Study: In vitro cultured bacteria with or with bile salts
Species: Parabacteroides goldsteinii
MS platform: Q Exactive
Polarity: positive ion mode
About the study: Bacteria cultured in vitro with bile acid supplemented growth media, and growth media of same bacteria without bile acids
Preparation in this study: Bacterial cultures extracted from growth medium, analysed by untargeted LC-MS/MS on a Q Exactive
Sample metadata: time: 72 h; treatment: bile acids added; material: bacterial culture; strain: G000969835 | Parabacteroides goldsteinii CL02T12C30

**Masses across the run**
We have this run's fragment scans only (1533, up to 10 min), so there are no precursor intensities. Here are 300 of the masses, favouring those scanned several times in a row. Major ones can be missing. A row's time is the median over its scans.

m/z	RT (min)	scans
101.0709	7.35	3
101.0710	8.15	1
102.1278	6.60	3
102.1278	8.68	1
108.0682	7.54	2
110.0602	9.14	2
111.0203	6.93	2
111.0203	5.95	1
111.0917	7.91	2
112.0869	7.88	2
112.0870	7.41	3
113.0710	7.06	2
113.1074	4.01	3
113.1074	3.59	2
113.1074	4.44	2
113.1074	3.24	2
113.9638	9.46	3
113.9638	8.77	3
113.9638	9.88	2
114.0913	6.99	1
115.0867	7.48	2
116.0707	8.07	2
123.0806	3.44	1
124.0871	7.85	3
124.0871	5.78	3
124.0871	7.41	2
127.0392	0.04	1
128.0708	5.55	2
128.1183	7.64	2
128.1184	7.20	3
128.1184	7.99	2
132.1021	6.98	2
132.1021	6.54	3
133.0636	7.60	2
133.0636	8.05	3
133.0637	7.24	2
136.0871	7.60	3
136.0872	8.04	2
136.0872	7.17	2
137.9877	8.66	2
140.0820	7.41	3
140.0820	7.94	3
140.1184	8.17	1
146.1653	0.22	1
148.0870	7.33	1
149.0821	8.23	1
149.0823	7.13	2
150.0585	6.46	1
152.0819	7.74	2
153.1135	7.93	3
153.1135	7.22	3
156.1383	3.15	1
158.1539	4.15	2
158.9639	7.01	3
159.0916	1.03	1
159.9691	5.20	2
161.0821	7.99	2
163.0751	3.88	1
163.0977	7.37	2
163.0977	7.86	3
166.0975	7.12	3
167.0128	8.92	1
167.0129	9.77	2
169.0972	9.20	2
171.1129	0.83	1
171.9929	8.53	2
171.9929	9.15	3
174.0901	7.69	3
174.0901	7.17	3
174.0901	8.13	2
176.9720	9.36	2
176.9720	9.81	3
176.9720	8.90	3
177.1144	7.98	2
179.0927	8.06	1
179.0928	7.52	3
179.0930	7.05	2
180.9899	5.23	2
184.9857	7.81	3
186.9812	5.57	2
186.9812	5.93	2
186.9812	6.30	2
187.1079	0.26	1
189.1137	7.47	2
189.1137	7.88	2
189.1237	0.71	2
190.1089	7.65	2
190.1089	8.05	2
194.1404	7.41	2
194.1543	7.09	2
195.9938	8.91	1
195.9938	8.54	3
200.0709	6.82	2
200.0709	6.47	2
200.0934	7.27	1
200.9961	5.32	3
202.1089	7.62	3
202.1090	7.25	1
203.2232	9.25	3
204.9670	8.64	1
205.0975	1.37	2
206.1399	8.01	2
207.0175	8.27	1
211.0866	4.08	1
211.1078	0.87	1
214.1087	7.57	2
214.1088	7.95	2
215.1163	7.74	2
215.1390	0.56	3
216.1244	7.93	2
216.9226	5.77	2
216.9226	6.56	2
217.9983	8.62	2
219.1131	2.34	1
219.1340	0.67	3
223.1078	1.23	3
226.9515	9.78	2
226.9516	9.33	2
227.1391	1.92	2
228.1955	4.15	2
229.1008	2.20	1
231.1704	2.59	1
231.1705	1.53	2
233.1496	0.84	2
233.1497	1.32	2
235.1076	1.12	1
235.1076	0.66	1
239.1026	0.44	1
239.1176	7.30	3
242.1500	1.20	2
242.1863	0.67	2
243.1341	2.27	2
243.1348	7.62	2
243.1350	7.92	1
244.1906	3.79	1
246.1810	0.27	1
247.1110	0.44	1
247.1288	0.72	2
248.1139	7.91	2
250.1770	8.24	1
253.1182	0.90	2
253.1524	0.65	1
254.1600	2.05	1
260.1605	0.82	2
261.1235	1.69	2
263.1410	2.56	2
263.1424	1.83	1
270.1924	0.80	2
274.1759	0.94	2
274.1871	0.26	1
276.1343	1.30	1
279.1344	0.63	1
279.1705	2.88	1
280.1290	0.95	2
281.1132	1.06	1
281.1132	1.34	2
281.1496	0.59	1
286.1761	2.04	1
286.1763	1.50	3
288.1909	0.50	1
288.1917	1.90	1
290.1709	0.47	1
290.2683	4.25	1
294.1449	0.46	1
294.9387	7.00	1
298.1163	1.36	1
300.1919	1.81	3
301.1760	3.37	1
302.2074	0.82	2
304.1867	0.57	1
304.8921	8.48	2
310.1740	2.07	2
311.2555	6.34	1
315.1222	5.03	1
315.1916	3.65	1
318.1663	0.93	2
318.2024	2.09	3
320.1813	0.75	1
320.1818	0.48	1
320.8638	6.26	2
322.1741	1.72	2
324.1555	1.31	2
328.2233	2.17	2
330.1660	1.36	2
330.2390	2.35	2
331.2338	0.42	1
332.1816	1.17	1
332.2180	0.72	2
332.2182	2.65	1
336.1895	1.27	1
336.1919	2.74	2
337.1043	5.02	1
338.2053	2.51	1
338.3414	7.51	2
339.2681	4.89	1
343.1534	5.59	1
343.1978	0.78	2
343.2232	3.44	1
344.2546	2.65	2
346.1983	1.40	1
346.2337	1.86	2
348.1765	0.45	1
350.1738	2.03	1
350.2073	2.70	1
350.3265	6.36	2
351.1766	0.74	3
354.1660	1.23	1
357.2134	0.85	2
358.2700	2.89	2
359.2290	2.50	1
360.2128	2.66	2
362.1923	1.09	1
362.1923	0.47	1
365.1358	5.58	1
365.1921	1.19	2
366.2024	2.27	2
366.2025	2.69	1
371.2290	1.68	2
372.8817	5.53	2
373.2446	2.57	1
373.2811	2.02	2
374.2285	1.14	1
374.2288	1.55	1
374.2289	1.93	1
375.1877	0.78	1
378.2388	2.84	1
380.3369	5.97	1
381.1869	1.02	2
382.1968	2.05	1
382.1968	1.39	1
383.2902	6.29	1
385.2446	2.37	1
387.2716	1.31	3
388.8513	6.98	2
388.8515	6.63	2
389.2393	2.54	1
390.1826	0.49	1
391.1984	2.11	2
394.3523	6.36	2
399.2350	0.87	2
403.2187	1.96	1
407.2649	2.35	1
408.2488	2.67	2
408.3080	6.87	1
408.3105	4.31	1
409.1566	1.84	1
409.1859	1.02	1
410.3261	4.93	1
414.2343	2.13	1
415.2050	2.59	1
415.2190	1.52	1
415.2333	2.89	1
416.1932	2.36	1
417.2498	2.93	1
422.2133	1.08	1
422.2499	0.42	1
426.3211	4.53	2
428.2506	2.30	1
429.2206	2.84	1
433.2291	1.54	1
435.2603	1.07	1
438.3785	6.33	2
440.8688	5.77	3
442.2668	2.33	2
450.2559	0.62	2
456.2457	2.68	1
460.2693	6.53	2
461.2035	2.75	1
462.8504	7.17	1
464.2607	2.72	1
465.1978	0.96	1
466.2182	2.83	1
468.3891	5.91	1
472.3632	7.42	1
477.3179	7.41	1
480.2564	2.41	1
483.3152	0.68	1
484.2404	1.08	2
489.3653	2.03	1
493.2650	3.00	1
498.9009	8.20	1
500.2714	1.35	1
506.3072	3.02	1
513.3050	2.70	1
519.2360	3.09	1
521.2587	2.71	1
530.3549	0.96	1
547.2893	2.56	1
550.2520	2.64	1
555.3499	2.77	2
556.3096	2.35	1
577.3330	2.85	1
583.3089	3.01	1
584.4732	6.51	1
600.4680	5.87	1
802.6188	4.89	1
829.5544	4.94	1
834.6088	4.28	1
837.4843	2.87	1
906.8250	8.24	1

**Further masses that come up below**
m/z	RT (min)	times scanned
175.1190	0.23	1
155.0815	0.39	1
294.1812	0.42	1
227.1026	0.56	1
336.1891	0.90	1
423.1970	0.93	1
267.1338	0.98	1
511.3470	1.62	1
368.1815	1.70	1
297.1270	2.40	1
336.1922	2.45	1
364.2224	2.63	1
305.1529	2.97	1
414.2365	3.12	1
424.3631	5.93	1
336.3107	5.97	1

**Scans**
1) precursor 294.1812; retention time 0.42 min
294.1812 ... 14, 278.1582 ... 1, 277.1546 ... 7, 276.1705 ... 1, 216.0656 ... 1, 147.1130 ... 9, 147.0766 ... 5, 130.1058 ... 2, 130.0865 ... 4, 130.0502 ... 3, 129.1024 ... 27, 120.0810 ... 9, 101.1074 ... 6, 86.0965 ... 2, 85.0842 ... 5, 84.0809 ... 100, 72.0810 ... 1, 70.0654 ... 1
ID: Tentatively Lysylphenylalanine, NCCCCC(N)C(=O)NC(Cc1ccccc1)C(=O)O or a related isomer (C15H23N3O3, [M+H]+). Confidence 0.58.
Annotated peaks:
  84.0809: C5H10N+
  101.1074: C5H13N2+
  120.0810: C8H10N+
  129.1024: C6H13N2O+
  147.0766: C5H11N2O3+
  147.1130: C6H15N2O2+
  277.1546: C15H21N2O3+ loss of NH3
  294.1812: C15H24N3O3+ (precursor)

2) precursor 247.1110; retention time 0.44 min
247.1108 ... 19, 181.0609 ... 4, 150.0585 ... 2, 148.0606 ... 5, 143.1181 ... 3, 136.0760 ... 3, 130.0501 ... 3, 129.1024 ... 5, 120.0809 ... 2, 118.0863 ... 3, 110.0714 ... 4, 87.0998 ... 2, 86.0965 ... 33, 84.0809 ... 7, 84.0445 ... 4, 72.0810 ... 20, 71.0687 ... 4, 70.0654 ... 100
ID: [M+H]+ of C10H18N2O3S; probably Prolyl-Methionine, CSCCC(NC(=O)C1CCCN1)C(=O)O or a near isomer. Confidence 0.74.
Annotated peaks:
  70.0654: C4H8N+
  72.0810: C4H10N+
  84.0809: C5H10N+
  86.0965: C5H12N+
  129.1024: C6H13N2O+
  247.1108: C10H19N2O3S+ (precursor)

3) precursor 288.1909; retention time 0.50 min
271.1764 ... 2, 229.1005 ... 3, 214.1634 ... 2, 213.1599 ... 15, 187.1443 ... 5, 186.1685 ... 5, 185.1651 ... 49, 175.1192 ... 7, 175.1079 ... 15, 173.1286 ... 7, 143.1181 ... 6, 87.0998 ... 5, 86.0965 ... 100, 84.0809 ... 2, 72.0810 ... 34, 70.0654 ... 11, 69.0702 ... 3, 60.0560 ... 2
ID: Tentatively Ile-Val-Gly, CCC(C)C(N)C(=O)NC(C(=O)NCC(=O)O)C(C)C or a related isomer (C13H25N3O4, [M+H]+). Confidence 0.51.
Annotated peaks:
  70.0654: C4H8N+
  72.0810: C4H10N+
  86.0965: C5H12N+
  143.1181: C7H15N2O+
  173.1286: C8H17N2O2+
  175.1079: C7H15N2O3+
  185.1651: C10H21N2O+
  187.1443: C9H19N2O2+
  213.1599: C11H21N2O2+ loss of C2H5NO2
Candidates for C13H25N3O4 [M+H]+, with the chance of each:
  Ile-Val-Gly, CCC(C)C(N)C(=O)NC(C(=O)NCC(=O)O)C(C)C 0.43
  Val-Ile-Gly, CCC(C)C(NC(=O)C(N)C(C)C)C(=O)NCC(=O)O 0.04
  not listed 0.53

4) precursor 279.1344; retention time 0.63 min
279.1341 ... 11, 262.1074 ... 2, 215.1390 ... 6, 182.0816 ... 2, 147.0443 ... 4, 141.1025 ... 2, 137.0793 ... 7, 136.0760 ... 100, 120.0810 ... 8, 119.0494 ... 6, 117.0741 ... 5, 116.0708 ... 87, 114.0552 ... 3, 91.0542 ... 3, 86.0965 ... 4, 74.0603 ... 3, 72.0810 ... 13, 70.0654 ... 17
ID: Neutral formula C14H18N2O4 ([M+H]+); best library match tyrosyl-proline, SMILES NC(Cc1ccc(O)cc1)C(=O)N1CCCC1C(=O)O.
Annotated peaks:
  70.0654: C4H8N+ pyrrolinium (proline/pyrrolidine immonium)
  72.0810: C4H10N+
  86.0965: C5H12N+
  91.0542: C7H7+ benzyl/tropylium
  114.0552: C5H8NO2+ (piece *N1CCCC1C(=O)O)
  116.0708: C5H10NO2+ (piece *N1CCCC1C(=O)O)
  119.0494: C8H7O+
  120.0810: C8H10N+ phenylalanine immonium
  136.0760: C8H10NO+ tyrosine immonium
  147.0443: C9H7O2+
  262.1074: C14H16NO4+ loss of NH3
  279.1341: C14H19N2O4+ (precursor)

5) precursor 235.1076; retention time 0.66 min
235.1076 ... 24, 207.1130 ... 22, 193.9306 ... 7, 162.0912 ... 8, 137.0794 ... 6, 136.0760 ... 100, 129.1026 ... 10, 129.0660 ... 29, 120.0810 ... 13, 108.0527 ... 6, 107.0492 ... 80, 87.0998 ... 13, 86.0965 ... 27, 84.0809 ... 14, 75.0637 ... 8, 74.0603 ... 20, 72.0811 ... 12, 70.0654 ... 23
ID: Tentatively cyclo(L-Tyr-Ala), CC1NC(=O)C(Cc2ccc(O)cc2)NC1=O or a related isomer (C12H14N2O3, [M+H]+). Confidence 0.69.
Annotated peaks:
  70.0654: C4H8N+
  72.0811: C4H10N+
  74.0603: C3H8NO+
  84.0809: C5H10N+
  107.0492: C7H7O+
  120.0810: C8H10N+
  129.0660: C5H9N2O2+
  136.0760: C8H10NO+ loss of C4H5NO2
  162.0912: C10H12NO+ loss of C2H3NO2
  207.1130: C11H15N2O2+ loss of CO
  235.1076: C12H15N2O3+ (precursor)

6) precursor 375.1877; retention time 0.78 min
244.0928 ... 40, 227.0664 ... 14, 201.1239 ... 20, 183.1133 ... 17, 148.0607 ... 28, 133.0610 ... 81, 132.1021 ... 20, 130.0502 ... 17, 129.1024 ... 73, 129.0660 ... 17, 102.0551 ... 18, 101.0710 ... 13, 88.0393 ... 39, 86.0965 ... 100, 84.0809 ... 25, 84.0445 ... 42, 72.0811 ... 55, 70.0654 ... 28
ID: Tentatively Leu-Asp-Gln, CC(C)CC(N)C(=O)NC(CC(=O)O)C(=O)NC(CCC(N)=O)C(=O)O or a related isomer (C15H26N4O7, [M+H]+). Confidence 0.52.
Annotated peaks:
  70.0654: C4H8N+
  72.0811: C4H10N+
  84.0445: C4H6NO+
  84.0809: C5H10N+
  86.0965: C5H12N+
  88.0393: C3H6NO2+
  101.0710: C4H9N2O+
  102.0551: C4H8NO2+
  129.0660: C5H9N2O2+
  129.1024: C6H13N2O+
  130.0502: C5H8NO3+
  132.1021: C6H14NO2+
  133.0610: C4H9N2O3+
  148.0607: C5H10NO4+
  183.1133: C9H15N2O2+
  201.1239: C9H17N2O3+
  227.0664: C9H11N2O5+
  244.0928: C9H14N3O5+

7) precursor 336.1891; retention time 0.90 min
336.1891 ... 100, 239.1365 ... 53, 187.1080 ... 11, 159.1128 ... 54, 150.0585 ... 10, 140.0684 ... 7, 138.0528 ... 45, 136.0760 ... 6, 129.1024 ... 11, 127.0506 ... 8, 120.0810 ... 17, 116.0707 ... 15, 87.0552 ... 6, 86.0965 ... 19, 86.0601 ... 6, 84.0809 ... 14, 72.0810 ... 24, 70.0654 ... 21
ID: Tentatively Val-Val-Pro, CC(C)C(N)C(=O)NC(C(=O)N1CCCC1C(=O)O)C(C)C or a related isomer (C15H27N3O4, [M+Na]+). Confidence 0.51.
Annotated peaks:
  70.0654: C4H8N+
  72.0810: C4H10N+
  84.0809: C5H10N+
  86.0601: C4H8NO+
  86.0965: C5H12N+
  87.0552: C3H7N2O+
  116.0707: C5H10NO2+
  120.0810: C8H10N+
  127.0506: C5H7N2O2+
  129.1024: C6H13N2O+
  136.0760: C8H10NO+
  138.0528: C5H9NNaO2+
  140.0684: C5H11NNaO2+
  159.1128: C7H15N2O2+
  187.1080: C8H15N2O3+
  239.1365: C10H20N2NaO3+ loss of C5H7NO
  336.1891: C15H27N3NaO4+ (precursor)
Candidates for C15H27N3O4 [M+Na]+, with the chance of each:
  Val-Val-Pro, CC(C)C(N)C(=O)NC(C(=O)N1CCCC1C(=O)O)C(C)C 0.35
  not listed 0.65

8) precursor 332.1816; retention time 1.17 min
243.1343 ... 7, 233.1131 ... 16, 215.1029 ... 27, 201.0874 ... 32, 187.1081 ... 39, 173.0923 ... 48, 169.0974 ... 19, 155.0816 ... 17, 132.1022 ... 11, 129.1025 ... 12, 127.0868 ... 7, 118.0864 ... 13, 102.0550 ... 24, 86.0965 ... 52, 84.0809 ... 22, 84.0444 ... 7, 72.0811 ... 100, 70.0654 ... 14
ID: Tentatively Val-Asp-Val, CC(C)C(N)C(=O)NC(CC(=O)O)C(=O)NC(C(=O)O)C(C)C or a related isomer (C14H25N3O6, [M+H]+). Confidence 0.58.
Annotated peaks:
  70.0654: C4H8N+
  72.0811: C4H10N+
  84.0444: C4H6NO+
  84.0809: C5H10N+
  86.0965: C5H12N+
  102.0550: C4H8NO2+
  118.0864: C5H12NO2+
  127.0868: C6H11N2O+
  129.1025: C6H13N2O+
  132.1022: C6H14NO2+
  155.0816: C7H11N2O2+
  169.0974: C8H13N2O2+
  173.0923: C7H13N2O3+
  187.1081: C8H15N2O3+
  201.0874: C8H13N2O4+
  215.1029: C9H15N2O4+
  233.1131: C9H17N2O5+ loss of C5H9NO
  243.1343: C11H19N2O4+ loss of C3H7NO2

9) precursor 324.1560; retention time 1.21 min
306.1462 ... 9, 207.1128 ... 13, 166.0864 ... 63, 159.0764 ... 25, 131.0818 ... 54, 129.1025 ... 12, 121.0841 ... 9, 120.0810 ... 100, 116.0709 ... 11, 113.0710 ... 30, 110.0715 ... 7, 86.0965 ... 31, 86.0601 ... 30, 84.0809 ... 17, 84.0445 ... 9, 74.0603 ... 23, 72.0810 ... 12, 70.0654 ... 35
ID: [M+H]+ of C15H21N3O5; probably Ala-Ser-Phe, CC(N)C(=O)NC(CO)C(=O)NC(Cc1ccccc1)C(=O)O or a near isomer. Confidence 0.74.
Annotated peaks:
  70.0654: C4H8N+
  72.0810: C4H10N+
  74.0603: C3H8NO+
  84.0445: C4H6NO+
  84.0809: C5H10N+
  86.0601: C4H8NO+
  86.0965: C5H12N+
  110.0715: C5H8N3+
  113.0710: C5H9N2O+
  116.0709: C5H10NO2+
  120.0810: C8H10N+
  129.1025: C6H13N2O+
  131.0818: C5H11N2O2+
  159.0764: C6H11N2O3+
  166.0864: C9H12NO2+
  207.1128: C11H15N2O2+
  306.1462: C15H20N3O4+ loss of H2O

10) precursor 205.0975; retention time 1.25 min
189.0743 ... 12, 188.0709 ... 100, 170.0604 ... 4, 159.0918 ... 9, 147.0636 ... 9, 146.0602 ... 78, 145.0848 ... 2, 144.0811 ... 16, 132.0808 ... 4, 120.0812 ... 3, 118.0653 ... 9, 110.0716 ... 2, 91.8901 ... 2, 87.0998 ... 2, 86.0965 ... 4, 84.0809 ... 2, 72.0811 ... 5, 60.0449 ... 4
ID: Level 2: Tryptophan | C11H12N2O2 | [M+H]+ | NC(Cc1c[nH]c2ccccc12)C(=O)O Could also be O=C(O)CNCc1c[nH]c2ccccc12.
Annotated peaks:
  118.0653: C8H8N+ loss of C3H5NO2
  132.0808: C9H10N+ loss of C2H3NO2
  144.0811: C10H10N+ loss of CH3NO2
  146.0602: C9H8NO+ loss of C2H5NO
  159.0918: C10H11N2+ loss of CH2O2
  170.0604: C11H8NO+ loss of H2O + NH3
  188.0709: C11H10NO2+ loss of NH3

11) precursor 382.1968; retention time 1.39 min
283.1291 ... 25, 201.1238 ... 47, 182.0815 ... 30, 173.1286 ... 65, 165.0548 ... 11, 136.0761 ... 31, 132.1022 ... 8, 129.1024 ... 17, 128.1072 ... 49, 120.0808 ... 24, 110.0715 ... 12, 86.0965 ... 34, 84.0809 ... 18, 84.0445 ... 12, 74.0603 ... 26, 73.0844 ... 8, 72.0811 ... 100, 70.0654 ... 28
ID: Tentatively Val-Thr-Tyr, CC(C)C(N)C(=O)NC(C(=O)NC(Cc1ccc(O)cc1)C(=O)O)C(C)O or a related isomer (C18H27N3O6, [M+H]+). Confidence 0.51. Likely class: Polypeptides.
Annotated peaks:
  70.0654: C4H8N+
  72.0811: C4H10N+
  74.0603: C3H8NO+
  84.0445: C4H6NO+
  84.0809: C5H10N+
  86.0965: C5H12N+
  110.0715: C5H8N3+
  120.0808: C8H10N+
  128.1072: C7H14NO+
  129.1024: C6H13N2O+
  132.1022: C6H14NO2+
  136.0761: C8H10NO+
  165.0548: C9H9O3+
  173.1286: C8H17N2O2+
  182.0815: C9H12NO3+
  201.1238: C9H17N2O3+
  283.1291: C13H19N2O5+ loss of C5H9NO

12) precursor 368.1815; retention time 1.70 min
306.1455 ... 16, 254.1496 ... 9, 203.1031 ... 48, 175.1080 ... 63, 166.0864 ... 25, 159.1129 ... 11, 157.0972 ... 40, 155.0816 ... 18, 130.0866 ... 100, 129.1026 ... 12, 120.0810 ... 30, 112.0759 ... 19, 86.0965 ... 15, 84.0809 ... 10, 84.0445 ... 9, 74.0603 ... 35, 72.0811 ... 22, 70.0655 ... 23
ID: Tentatively Thr-Thr-Phe, CC(O)C(N)C(=O)NC(C(=O)NC(Cc1ccccc1)C(=O)O)C(C)O or a related isomer (C17H25N3O6, [M+H]+). Confidence 0.67.
Annotated peaks:
  70.0655: C4H8N+
  72.0811: C4H10N+
  74.0603: C3H8NO+
  84.0445: C4H6NO+
  84.0809: C5H10N+
  86.0965: C5H12N+
  112.0759: C6H10NO+
  120.0810: C8H10N+
  129.1026: C6H13N2O+
  130.0866: C6H12NO2+
  155.0816: C7H11N2O2+
  157.0972: C7H13N2O2+
  159.1129: C7H15N2O2+
  166.0864: C9H12NO2+
  175.1080: C7H15N2O3+
  203.1031: C8H15N2O4+
  254.1496: C12H20N3O3+
  306.1455: C15H20N3O4+ loss of C2H6O2

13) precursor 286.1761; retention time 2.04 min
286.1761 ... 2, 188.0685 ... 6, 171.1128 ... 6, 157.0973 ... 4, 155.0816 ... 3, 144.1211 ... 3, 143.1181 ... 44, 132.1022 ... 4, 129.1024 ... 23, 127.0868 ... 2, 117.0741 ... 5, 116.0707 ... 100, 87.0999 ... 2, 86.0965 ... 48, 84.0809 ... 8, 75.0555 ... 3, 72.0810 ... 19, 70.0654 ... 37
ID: Tentatively Gly-Ile-Pro, CCC(C)C(NC(=O)CN)C(=O)N1CCCC1C(=O)O or a related isomer (C13H23N3O4, [M+H]+). Confidence 0.50.
Annotated peaks:
  70.0654: C4H8N+
  72.0810: C4H10N+
  84.0809: C5H10N+
  86.0965: C5H12N+
  116.0707: C5H10NO2+
  129.1024: C6H13N2O+
  143.1181: C7H15N2O+
  171.1128: C8H15N2O2+
  286.1761: C13H24N3O4+ (precursor)

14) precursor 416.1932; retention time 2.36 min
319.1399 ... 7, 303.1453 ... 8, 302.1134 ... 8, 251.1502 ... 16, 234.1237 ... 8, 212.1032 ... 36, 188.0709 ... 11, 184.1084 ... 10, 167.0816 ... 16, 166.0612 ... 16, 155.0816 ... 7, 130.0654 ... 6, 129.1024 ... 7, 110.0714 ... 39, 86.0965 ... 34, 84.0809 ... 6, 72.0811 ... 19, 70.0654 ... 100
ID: Tentatively NC(=O)CC(NC(=O)C1CCCN1)C(=O)NC(Cc1c[nH]c2ccccc12)C(=O)O or a related isomer (C20H25N5O5, [M+H]+). Confidence 0.68.
Annotated peaks:
  70.0654: C4H8N+
  72.0811: C4H10N+
  84.0809: C5H10N+
  86.0965: C5H12N+
  110.0714: C5H8N3+
  129.1024: C6H13N2O+
  130.0654: C9H8N+
  155.0816: C7H11N2O2+
  166.0612: C7H8N3O2+
  167.0816: C8H11N2O2+
  184.1084: C8H14N3O2+
  188.0709: C11H10NO2+
  212.1032: C9H14N3O3+
  234.1237: C12H16N3O2+
  251.1502: C12H19N4O2+
  302.1134: C15H16N3O4+
  303.1453: C15H19N4O3+
  319.1399: C15H19N4O4+ loss of C5H7NO

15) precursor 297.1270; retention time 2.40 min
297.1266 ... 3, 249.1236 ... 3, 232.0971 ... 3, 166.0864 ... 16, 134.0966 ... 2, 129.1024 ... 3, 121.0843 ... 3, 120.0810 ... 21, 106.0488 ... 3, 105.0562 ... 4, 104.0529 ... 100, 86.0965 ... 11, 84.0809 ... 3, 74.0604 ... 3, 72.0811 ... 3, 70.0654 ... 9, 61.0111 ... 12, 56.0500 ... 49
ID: Level 2: H-Met-Phe-OH | C14H20N2O3S | [M+H]+ | CSCCC(N)C(=O)NC(Cc1ccccc1)C(=O)O No standard was run, so an isomer is possible.
Annotated peaks:
  56.0500: C3H6N+
  61.0111: C2H5S+
  70.0654: C4H8N+
  72.0811: C4H10N+
  74.0604: C3H8NO+
  84.0809: C5H10N+
  86.0965: C5H12N+
  104.0529: C4H10NS+ (piece *C(N)CCSC)
  120.0810: C8H10N+ phenylalanine immonium
  166.0864: C9H12NO2+ (piece *NC(Cc1ccccc1)C(=O)O)
  232.0971: C13H14NO3+
  249.1236: C13H17N2O3+ loss of CH4S
  297.1266: C14H21N2O3S+ (precursor)

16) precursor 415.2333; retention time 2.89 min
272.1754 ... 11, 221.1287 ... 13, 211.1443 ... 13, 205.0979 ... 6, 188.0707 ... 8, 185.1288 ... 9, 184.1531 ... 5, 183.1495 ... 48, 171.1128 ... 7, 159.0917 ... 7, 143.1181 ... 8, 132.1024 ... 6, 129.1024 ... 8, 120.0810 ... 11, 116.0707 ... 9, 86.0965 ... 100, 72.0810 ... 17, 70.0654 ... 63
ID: Tentatively CCC(C)C(NC(=O)C1CCCN1)C(=O)NC(Cc1c[nH]c2ccccc12)C(=O)O or a related isomer (C22H30N4O4, [M+H]+). Confidence 0.51.
Annotated peaks:
  70.0654: C4H8N+
  72.0810: C4H10N+
  86.0965: C5H12N+
  116.0707: C5H10NO2+
  120.0810: C8H10N+
  129.1024: C6H13N2O+
  132.1024: C6H14NO2+
  143.1181: C7H15N2O+
  159.0917: C10H11N2+
  171.1128: C8H15N2O2+
  183.1495: C10H19N2O+
  185.1288: C9H17N2O2+
  188.0707: C11H10NO2+
  205.0979: C11H13N2O2+
  211.1443: C11H19N2O2+
  221.1287: C12H17N2O2+
  272.1754: C16H22N3O+
Candidates for C22H30N4O4 [M+H]+, with the chance of each:
  CCC(C)C(NC(=O)C1CCCN1)C(=O)NC(Cc1c[nH]c2ccccc12)C(=O)O 0.11
  not listed 0.89

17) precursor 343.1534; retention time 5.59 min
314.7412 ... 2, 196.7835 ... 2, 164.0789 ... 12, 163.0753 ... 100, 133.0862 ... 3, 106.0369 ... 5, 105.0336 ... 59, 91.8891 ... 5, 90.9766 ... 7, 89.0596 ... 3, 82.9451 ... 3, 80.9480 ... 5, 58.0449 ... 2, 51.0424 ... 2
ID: [M+H]+ of C20H22O5; best candidate, uncertain: Di(propylene glycol) dibenzoate, CC(COCC(C)OC(=O)c1ccccc1)OC(=O)c1ccccc1. Confidence 0.60.
Annotated peaks:
  105.0336: C7H5O+
  163.0753: C10H11O2+
Candidates for C20H22O5 [M+H]+, with the chance of each:
  Di(propylene glycol) dibenzoate, CC(COCC(C)OC(=O)c1ccccc1)OC(=O)c1ccccc1 0.60
  2-(2-benzoyloxypropoxy)propyl benzoate, CC(COC(=O)c1ccccc1)OCC(C)OC(=O)c1ccccc1 0.11
  3-(3-benzoyloxypropoxy)propyl benzoate, O=C(OCCCOCCCOC(=O)c1ccccc1)c1ccccc1 0.10
  2-(1-benzoyloxypropan-2-yloxy)propyl benzoate, CC(COC(=O)c1ccccc1)OC(C)COC(=O)c1ccccc1 0.09
  not listed 0.10

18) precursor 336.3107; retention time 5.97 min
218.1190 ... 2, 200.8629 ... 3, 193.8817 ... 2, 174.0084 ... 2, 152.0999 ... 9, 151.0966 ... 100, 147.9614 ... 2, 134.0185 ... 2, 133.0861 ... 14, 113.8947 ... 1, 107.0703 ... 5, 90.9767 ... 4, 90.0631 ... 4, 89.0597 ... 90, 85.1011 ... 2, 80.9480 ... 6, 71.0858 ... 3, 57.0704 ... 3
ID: [M+NH4]+ of C18H38O4; probably Triethylene Glycol Monododecyl Ether, CCCCCCCCCCCCOCCOCCOCCO or a near isomer. Confidence 0.78. Likely class: Organooxygen compounds.
Annotated peaks:
  107.0703: C4H11O3+
  151.0966: C6H15O4+

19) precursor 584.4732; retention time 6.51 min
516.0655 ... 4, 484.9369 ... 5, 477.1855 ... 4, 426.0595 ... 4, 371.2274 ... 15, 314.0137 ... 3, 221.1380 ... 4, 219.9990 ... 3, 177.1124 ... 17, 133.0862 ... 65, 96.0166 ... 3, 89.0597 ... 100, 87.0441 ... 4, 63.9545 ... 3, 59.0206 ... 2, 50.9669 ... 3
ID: Tentatively CCCCCCCCCCCCCCOCCOCCOCCOCCOCCOCCOCCOCCO or a related isomer (C30H62O9, [M+NH4]+). Confidence 0.59.
Annotated peaks:
  89.0597: C4H9O2+
  133.0862: C6H13O3+
  177.1124: C8H17O4+
  221.1380: C10H21O5+
  371.2274: C16H35O9+

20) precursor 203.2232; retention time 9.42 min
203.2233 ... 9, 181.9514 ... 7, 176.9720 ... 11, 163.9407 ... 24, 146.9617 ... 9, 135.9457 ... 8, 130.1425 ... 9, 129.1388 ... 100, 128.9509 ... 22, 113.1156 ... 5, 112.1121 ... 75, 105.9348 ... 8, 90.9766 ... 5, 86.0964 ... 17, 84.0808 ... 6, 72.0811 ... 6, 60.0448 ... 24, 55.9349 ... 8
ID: Likely Spermine, NCCCNCCCCNCCCN (C10H26N4, [M+H]+). Some main peaks are unassigned, so the spectrum may be mixed.

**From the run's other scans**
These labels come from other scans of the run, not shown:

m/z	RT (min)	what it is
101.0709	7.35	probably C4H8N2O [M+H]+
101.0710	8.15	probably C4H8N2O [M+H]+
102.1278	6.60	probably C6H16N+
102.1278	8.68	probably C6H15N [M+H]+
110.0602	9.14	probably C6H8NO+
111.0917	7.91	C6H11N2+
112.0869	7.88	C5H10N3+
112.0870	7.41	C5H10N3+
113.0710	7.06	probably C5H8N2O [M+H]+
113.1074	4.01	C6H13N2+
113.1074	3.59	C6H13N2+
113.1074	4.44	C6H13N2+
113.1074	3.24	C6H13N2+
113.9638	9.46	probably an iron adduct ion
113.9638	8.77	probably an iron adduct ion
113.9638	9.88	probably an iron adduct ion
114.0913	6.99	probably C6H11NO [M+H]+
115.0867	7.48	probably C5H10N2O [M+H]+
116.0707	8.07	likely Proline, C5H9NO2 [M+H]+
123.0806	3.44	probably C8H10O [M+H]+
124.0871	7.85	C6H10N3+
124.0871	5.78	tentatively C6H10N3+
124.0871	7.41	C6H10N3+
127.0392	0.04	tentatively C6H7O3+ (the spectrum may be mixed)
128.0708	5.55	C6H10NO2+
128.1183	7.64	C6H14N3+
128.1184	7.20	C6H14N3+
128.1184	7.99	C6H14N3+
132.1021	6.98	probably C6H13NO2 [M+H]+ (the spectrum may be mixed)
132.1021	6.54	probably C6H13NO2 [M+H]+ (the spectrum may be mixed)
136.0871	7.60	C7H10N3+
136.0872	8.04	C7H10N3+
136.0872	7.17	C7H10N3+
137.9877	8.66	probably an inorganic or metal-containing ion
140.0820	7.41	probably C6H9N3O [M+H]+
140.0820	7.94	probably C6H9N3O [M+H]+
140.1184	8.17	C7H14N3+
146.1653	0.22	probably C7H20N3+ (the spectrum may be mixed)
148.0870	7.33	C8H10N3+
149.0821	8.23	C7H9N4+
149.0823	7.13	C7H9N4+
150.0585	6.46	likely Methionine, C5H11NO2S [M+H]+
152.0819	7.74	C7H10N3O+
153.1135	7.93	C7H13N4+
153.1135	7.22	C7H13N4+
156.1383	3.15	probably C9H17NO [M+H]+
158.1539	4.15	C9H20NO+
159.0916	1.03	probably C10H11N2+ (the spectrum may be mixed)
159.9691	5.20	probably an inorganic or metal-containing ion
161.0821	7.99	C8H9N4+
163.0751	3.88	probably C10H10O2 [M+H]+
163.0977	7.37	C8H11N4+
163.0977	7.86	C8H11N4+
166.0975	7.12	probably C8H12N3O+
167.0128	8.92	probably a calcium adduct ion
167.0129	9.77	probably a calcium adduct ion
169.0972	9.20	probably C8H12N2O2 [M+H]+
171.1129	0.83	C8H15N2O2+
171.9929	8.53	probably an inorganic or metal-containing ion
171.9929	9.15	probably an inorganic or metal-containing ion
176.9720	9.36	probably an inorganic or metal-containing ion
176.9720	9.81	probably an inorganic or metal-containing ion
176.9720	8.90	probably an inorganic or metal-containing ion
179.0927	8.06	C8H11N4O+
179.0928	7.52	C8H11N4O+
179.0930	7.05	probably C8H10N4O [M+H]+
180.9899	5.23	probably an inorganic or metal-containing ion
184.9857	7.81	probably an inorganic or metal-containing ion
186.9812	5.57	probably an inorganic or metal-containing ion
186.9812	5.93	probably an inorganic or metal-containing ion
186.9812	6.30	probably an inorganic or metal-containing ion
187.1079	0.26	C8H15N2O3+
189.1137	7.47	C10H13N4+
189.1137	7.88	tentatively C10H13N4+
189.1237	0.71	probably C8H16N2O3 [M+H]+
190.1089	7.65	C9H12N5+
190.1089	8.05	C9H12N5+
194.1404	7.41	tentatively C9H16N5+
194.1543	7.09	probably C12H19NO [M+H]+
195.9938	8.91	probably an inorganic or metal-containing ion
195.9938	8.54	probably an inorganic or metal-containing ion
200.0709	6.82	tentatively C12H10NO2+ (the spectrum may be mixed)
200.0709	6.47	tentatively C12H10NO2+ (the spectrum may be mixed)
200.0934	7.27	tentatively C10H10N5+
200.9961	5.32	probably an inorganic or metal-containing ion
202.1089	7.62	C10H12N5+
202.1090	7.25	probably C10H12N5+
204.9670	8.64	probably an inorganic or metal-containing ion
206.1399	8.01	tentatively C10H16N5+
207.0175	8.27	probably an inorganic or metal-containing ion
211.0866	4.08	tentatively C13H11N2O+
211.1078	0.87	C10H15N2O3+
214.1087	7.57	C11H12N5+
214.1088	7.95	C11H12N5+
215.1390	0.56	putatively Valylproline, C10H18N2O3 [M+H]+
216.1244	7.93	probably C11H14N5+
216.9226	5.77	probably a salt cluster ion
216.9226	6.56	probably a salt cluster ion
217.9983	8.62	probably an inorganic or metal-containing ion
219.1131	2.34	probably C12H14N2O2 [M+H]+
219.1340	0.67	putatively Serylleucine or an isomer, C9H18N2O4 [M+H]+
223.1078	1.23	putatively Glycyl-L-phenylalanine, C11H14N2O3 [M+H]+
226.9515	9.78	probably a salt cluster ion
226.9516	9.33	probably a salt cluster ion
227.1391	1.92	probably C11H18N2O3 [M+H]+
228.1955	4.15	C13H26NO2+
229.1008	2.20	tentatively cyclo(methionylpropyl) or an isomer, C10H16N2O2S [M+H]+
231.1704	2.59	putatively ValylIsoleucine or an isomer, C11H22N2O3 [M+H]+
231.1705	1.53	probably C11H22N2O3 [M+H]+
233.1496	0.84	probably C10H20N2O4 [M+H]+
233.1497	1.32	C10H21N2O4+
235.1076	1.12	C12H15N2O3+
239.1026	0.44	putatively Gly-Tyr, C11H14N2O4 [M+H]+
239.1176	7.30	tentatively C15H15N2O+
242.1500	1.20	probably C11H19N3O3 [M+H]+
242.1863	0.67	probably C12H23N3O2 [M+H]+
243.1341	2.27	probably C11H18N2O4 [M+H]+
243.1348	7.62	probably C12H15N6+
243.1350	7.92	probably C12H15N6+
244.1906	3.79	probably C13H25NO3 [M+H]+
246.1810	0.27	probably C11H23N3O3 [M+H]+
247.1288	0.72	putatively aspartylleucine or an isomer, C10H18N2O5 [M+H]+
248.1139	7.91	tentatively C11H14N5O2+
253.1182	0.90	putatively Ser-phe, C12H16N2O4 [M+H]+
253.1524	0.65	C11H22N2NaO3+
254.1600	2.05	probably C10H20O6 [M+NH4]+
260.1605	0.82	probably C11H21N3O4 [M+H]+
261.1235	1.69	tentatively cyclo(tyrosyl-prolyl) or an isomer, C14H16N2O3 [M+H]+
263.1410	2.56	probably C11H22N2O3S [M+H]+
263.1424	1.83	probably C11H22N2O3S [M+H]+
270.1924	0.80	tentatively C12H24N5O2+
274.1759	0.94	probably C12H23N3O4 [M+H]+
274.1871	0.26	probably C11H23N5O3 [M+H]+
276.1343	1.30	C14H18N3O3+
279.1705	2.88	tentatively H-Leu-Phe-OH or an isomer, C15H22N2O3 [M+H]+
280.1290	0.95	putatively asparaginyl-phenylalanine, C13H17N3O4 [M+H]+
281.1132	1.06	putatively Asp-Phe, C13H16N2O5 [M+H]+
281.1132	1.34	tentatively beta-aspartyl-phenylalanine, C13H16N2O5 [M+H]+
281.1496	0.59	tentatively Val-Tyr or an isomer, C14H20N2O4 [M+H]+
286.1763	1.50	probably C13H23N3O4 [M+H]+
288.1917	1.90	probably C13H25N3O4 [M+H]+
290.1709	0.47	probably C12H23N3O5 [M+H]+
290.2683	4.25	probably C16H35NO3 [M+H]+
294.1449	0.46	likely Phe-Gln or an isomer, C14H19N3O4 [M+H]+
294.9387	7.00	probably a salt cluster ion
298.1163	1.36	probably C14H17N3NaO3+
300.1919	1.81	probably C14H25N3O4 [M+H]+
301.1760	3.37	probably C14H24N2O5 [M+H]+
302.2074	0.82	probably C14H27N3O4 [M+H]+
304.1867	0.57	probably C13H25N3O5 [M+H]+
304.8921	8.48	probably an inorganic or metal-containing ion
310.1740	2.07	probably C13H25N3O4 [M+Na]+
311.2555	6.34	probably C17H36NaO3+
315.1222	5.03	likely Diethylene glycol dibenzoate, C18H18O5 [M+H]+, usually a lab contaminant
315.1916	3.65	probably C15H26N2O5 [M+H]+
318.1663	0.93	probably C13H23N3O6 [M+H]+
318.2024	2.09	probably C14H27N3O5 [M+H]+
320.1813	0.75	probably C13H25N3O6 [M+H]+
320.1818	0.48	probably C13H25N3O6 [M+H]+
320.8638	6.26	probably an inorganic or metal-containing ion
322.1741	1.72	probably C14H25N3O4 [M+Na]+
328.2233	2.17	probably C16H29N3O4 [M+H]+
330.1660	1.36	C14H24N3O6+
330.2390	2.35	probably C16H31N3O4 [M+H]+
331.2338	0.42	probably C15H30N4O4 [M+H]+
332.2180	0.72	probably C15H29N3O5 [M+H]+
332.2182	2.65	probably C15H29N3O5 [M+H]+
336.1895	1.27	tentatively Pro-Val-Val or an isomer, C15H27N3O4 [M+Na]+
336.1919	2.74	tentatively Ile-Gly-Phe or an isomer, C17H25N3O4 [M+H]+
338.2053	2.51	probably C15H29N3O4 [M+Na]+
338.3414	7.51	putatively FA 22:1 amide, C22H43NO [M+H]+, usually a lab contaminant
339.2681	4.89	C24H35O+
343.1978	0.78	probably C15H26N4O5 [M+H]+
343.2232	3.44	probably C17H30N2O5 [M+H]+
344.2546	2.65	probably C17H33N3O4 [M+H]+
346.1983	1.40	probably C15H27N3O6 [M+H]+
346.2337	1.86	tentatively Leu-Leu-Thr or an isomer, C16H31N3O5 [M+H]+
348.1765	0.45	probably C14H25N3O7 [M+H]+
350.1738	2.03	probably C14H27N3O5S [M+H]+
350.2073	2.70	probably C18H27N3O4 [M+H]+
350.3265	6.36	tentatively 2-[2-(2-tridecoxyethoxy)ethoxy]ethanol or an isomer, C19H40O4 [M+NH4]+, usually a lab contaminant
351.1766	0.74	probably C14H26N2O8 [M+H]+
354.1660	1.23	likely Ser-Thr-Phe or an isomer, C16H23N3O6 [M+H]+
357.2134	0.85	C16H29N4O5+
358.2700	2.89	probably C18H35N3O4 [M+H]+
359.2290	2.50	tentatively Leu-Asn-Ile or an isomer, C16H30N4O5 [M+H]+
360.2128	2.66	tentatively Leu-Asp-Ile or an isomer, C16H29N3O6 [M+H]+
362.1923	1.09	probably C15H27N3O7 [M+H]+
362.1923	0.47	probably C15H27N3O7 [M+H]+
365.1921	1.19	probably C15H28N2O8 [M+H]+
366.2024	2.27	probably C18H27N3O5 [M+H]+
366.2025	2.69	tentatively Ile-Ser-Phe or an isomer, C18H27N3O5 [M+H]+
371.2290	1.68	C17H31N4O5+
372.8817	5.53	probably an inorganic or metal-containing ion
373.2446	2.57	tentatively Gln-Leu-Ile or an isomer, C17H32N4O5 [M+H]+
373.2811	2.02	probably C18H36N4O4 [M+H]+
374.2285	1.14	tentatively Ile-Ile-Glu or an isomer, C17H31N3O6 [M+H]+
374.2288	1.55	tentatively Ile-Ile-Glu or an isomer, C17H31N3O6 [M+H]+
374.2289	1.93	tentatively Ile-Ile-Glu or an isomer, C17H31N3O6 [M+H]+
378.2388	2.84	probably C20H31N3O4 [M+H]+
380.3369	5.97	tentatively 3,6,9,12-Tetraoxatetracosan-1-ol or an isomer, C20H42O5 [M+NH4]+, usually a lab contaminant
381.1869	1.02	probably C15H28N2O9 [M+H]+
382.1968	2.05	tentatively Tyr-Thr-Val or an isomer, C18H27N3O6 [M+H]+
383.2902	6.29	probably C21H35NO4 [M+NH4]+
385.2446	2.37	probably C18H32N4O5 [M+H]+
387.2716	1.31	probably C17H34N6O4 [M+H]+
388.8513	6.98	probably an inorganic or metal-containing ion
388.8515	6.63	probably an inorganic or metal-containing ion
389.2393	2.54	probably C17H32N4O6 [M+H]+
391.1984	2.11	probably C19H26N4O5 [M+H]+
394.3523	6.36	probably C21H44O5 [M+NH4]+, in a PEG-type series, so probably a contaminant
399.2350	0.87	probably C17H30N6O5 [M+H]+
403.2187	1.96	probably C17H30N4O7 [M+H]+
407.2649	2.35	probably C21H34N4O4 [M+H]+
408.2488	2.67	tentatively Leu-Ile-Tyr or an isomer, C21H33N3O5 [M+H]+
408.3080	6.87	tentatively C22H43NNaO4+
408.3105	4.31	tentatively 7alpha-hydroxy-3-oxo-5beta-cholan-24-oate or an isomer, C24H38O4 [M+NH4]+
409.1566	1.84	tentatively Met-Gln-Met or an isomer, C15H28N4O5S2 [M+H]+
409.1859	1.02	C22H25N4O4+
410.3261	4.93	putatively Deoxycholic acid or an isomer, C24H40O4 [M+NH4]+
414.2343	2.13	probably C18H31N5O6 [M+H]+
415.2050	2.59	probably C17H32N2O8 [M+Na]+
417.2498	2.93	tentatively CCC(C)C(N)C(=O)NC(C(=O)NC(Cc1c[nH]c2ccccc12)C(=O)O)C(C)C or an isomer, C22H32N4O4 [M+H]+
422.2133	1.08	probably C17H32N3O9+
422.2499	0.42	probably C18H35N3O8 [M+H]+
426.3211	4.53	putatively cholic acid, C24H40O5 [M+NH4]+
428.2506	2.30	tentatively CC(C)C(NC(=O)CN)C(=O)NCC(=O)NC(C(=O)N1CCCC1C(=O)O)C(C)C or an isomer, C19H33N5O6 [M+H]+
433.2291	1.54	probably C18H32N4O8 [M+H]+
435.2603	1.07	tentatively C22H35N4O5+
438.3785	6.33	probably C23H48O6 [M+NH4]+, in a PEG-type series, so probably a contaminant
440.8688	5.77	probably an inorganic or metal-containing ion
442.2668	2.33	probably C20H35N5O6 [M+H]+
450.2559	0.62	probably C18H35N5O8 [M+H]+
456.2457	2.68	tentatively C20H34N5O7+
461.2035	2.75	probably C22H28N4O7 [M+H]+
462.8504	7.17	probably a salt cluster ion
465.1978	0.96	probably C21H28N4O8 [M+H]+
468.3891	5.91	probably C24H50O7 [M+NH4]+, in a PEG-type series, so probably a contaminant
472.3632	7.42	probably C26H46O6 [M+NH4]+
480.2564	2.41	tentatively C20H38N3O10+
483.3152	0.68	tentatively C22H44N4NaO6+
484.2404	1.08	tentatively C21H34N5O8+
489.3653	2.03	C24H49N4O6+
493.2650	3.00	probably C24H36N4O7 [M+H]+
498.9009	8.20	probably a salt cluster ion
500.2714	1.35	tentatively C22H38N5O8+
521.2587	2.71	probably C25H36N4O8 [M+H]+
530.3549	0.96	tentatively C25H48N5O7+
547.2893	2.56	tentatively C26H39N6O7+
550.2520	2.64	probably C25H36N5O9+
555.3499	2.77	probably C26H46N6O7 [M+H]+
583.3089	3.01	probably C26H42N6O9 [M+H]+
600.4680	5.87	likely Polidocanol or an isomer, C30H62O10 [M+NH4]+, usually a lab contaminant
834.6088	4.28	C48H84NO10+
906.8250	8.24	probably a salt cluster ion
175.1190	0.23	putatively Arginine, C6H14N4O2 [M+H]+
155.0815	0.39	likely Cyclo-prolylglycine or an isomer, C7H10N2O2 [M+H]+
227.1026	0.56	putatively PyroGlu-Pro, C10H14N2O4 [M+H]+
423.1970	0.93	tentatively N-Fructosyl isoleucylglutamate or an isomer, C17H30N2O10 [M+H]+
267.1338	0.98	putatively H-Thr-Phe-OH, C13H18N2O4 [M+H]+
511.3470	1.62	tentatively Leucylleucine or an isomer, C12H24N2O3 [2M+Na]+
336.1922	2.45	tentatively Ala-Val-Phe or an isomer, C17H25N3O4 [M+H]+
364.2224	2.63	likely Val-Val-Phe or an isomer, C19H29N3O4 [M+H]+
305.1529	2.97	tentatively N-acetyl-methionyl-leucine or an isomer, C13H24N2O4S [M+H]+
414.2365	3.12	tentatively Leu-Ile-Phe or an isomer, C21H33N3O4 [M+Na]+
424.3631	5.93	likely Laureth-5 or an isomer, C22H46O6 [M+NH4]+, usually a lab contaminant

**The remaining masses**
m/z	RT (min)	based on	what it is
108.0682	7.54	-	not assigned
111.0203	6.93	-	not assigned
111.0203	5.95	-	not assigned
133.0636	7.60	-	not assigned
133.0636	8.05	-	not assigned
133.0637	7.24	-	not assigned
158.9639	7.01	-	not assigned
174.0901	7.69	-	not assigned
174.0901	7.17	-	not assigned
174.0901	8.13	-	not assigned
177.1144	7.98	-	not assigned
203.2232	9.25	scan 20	likely Spermine, C10H26N4 [M+H]+ (the spectrum may be mixed)
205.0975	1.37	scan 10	putatively Tryptophan or an isomer, C11H12N2O2 [M+H]+
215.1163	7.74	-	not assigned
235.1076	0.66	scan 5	tentatively cyclo(L-Tyr-Ala) or an isomer, C12H14N2O3 [M+H]+
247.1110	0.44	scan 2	likely Prolyl-Methionine or an isomer, C10H18N2O3S [M+H]+
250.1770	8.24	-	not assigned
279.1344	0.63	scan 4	putatively tyrosyl-proline, C14H18N2O4 [M+H]+
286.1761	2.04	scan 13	tentatively Gly-Ile-Pro or an isomer, C13H23N3O4 [M+H]+
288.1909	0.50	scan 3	tentatively Ile-Val-Gly or an isomer, C13H25N3O4 [M+H]+
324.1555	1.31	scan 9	likely Ala-Ser-Phe or an isomer, C15H21N3O5 [M+H]+
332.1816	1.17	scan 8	tentatively Val-Asp-Val or an isomer, C14H25N3O6 [M+H]+
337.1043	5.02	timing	probably [M+Na]+ of the molecule that gives 315.1222 (likely Diethylene glycol dibenzoate), usually a lab contaminant
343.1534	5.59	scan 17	tentatively Di(propylene glycol) dibenzoate, C20H22O5 [M+H]+, usually a lab contaminant
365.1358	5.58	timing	probably [M+Na]+ of the molecule that gives 343.1534 (tentatively Di(propylene glycol) dibenzoate), usually a lab contaminant
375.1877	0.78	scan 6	tentatively Leu-Asp-Gln or an isomer, C15H26N4O7 [M+H]+
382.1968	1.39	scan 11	tentatively Val-Thr-Tyr or an isomer, C18H27N3O6 [M+H]+
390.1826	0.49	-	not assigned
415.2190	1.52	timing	probably [M+H-H2O]+ of the molecule that gives 433.2291 (C18H32N4O8)
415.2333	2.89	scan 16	tentatively CCC(C)C(NC(=O)C1CCCN1)C(=O)NC(Cc1c[nH]c2ccccc12)C(=O)O or an isomer, C22H30N4O4 [M+H]+
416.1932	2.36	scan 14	tentatively NC(=O)CC(NC(=O)C1CCCN1)C(=O)NC(Cc1c[nH]c2ccccc12)C(=O)O or an isomer, C20H25N5O5 [M+H]+
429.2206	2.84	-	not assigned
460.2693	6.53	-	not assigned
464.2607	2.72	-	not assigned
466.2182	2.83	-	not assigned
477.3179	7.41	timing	probably [M+Na]+ of the molecule that gives 472.3632 (C26H46O6)
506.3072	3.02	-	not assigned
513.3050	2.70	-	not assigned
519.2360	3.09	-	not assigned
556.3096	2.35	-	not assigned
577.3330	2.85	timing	probably [M+Na]+ of the molecule that gives 555.3499 (C26H46N6O7)
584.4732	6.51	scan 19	tentatively CCCCCCCCCCCCCCOCCOCCOCCOCCOCCOCCOCCOCCO or an isomer, C30H62O9 [M+NH4]+, usually a lab contaminant
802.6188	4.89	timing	probably [2M+NH4]+ of the molecule that gives 410.3261 (putatively Deoxycholic acid or an isomer)
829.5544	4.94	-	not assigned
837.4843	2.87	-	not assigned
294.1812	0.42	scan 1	tentatively Lysylphenylalanine or an isomer, C15H23N3O3 [M+H]+
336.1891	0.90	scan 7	tentatively Val-Val-Pro or an isomer, C15H27N3O4 [M+Na]+
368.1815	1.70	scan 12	tentatively Thr-Thr-Phe or an isomer, C17H25N3O6 [M+H]+
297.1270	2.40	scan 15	putatively H-Met-Phe-OH, C14H20N2O3S [M+H]+
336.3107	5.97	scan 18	likely Triethylene Glycol Monododecyl Ether or an isomer, C18H38O4 [M+NH4]+, usually a lab contaminant

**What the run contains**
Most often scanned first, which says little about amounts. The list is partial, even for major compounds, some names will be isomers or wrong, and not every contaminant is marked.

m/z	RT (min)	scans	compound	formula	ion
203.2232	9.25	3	likely Spermine (the spectrum may be mixed)	C10H26N4	[M+H]+
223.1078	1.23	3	putatively Glycyl-L-phenylalanine	C11H14N2O3	[M+H]+
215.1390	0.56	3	putatively Valylproline	C10H18N2O3	[M+H]+
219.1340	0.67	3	putatively Serylleucine or an isomer	C9H18N2O4	[M+H]+
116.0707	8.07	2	likely Proline	C5H9NO2	[M+H]+
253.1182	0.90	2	putatively Ser-phe	C12H16N2O4	[M+H]+
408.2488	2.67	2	tentatively Leu-Ile-Tyr or an isomer	C21H33N3O5	[M+H]+
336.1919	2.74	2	tentatively Ile-Gly-Phe or an isomer	C17H25N3O4	[M+H]+
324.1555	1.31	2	likely Ala-Ser-Phe or an isomer	C15H21N3O5	[M+H]+
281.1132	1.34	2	tentatively beta-aspartyl-phenylalanine	C13H16N2O5	[M+H]+
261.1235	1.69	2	tentatively cyclo(tyrosyl-prolyl) or an isomer	C14H16N2O3	[M+H]+
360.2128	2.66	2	tentatively Leu-Asp-Ile or an isomer	C16H29N3O6	[M+H]+
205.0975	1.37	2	putatively Tryptophan or an isomer	C11H12N2O2	[M+H]+
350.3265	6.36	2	tentatively 2-[2-(2-tridecoxyethoxy)ethoxy]ethanol or an isomer, usually a lab contaminant	C19H40O4	[M+NH4]+
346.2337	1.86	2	tentatively Leu-Leu-Thr or an isomer	C16H31N3O5	[M+H]+
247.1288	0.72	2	putatively aspartylleucine or an isomer	C10H18N2O5	[M+H]+
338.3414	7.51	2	putatively FA 22:1 amide, usually a lab contaminant	C22H43NO	[M+H]+
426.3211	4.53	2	putatively cholic acid	C24H40O5	[M+NH4]+
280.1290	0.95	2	putatively asparaginyl-phenylalanine	C13H17N3O4	[M+H]+
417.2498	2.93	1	tentatively CCC(C)C(N)C(=O)NC(C(=O)NC(Cc1c[nH]c2ccccc12)C(=O)O)C(C)C or an isomer	C22H32N4O4	[M+H]+
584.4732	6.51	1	tentatively CCCCCCCCCCCCCCOCCOCCOCCOCCOCCOCCOCCOCCO or an isomer, usually a lab contaminant	C30H62O9	[M+NH4]+
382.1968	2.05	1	tentatively Tyr-Thr-Val or an isomer	C18H27N3O6	[M+H]+
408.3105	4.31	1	tentatively 7alpha-hydroxy-3-oxo-5beta-cholan-24-oate or an isomer	C24H38O4	[M+NH4]+
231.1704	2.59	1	putatively ValylIsoleucine or an isomer	C11H22N2O3	[M+H]+
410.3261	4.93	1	putatively Deoxycholic acid or an isomer	C24H40O4	[M+NH4]+
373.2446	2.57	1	tentatively Gln-Leu-Ile or an isomer	C17H32N4O5	[M+H]+
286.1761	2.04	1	tentatively Gly-Ile-Pro or an isomer	C13H23N3O4	[M+H]+
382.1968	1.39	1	tentatively Val-Thr-Tyr or an isomer	C18H27N3O6	[M+H]+
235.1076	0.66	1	tentatively cyclo(L-Tyr-Ala) or an isomer	C12H14N2O3	[M+H]+
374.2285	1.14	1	tentatively Ile-Ile-Glu or an isomer	C17H31N3O6	[M+H]+
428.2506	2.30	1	tentatively CC(C)C(NC(=O)CN)C(=O)NCC(=O)NC(C(=O)N1CCCC1C(=O)O)C(C)C or an isomer	C19H33N5O6	[M+H]+
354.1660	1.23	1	likely Ser-Thr-Phe or an isomer	C16H23N3O6	[M+H]+
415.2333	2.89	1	tentatively CCC(C)C(NC(=O)C1CCCN1)C(=O)NC(Cc1c[nH]c2ccccc12)C(=O)O or an isomer	C22H30N4O4	[M+H]+
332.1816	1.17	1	tentatively Val-Asp-Val or an isomer	C14H25N3O6	[M+H]+
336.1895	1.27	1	tentatively Pro-Val-Val or an isomer	C15H27N3O4	[M+Na]+
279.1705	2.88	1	tentatively H-Leu-Phe-OH or an isomer	C15H22N2O3	[M+H]+
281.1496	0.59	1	tentatively Val-Tyr or an isomer	C14H20N2O4	[M+H]+
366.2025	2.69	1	tentatively Ile-Ser-Phe or an isomer	C18H27N3O5	[M+H]+
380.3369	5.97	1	tentatively 3,6,9,12-Tetraoxatetracosan-1-ol or an isomer, usually a lab contaminant	C20H42O5	[M+NH4]+
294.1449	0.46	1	likely Phe-Gln or an isomer	C14H19N3O4	[M+H]+
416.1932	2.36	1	tentatively NC(=O)CC(NC(=O)C1CCCN1)C(=O)NC(Cc1c[nH]c2ccccc12)C(=O)O or an isomer	C20H25N5O5	[M+H]+
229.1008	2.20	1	tentatively cyclo(methionylpropyl) or an isomer	C10H16N2O2S	[M+H]+
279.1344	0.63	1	putatively tyrosyl-proline	C14H18N2O4	[M+H]+
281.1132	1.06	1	putatively Asp-Phe	C13H16N2O5	[M+H]+
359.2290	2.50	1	tentatively Leu-Asn-Ile or an isomer	C16H30N4O5	[M+H]+
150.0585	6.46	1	likely Methionine	C5H11NO2S	[M+H]+
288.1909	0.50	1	tentatively Ile-Val-Gly or an isomer	C13H25N3O4	[M+H]+
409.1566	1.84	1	tentatively Met-Gln-Met or an isomer	C15H28N4O5S2	[M+H]+
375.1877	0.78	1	tentatively Leu-Asp-Gln or an isomer	C15H26N4O7	[M+H]+
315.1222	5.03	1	likely Diethylene glycol dibenzoate, usually a lab contaminant	C18H18O5	[M+H]+
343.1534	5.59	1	tentatively Di(propylene glycol) dibenzoate, usually a lab contaminant	C20H22O5	[M+H]+
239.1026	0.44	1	putatively Gly-Tyr	C11H14N2O4	[M+H]+
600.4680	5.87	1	likely Polidocanol or an isomer, usually a lab contaminant	C30H62O10	[M+NH4]+
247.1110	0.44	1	likely Prolyl-Methionine or an isomer	C10H18N2O3S	[M+H]+
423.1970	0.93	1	tentatively N-Fructosyl isoleucylglutamate or an isomer	C17H30N2O10	[M+H]+
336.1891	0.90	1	tentatively Val-Val-Pro or an isomer	C15H27N3O4	[M+Na]+
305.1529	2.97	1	tentatively N-acetyl-methionyl-leucine or an isomer	C13H24N2O4S	[M+H]+
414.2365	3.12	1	tentatively Leu-Ile-Phe or an isomer	C21H33N3O4	[M+Na]+
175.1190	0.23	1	putatively Arginine	C6H14N4O2	[M+H]+
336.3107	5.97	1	likely Triethylene Glycol Monododecyl Ether or an isomer, usually a lab contaminant	C18H38O4	[M+NH4]+
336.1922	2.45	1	tentatively Ala-Val-Phe or an isomer	C17H25N3O4	[M+H]+
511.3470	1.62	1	tentatively Leucylleucine or an isomer	C12H24N2O3	[2M+Na]+
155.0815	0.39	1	likely Cyclo-prolylglycine or an isomer	C7H10N2O2	[M+H]+
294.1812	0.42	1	tentatively Lysylphenylalanine or an isomer	C15H23N3O3	[M+H]+
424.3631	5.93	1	likely Laureth-5 or an isomer, usually a lab contaminant	C22H46O6	[M+NH4]+
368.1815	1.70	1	tentatively Thr-Thr-Phe or an isomer	C17H25N3O6	[M+H]+
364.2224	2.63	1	likely Val-Val-Phe or an isomer	C19H29N3O4	[M+H]+
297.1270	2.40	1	putatively H-Met-Phe-OH	C14H20N2O3S	[M+H]+
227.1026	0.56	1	putatively PyroGlu-Pro	C10H14N2O4	[M+H]+
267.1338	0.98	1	putatively H-Thr-Phe-OH	C13H18N2O4	[M+H]+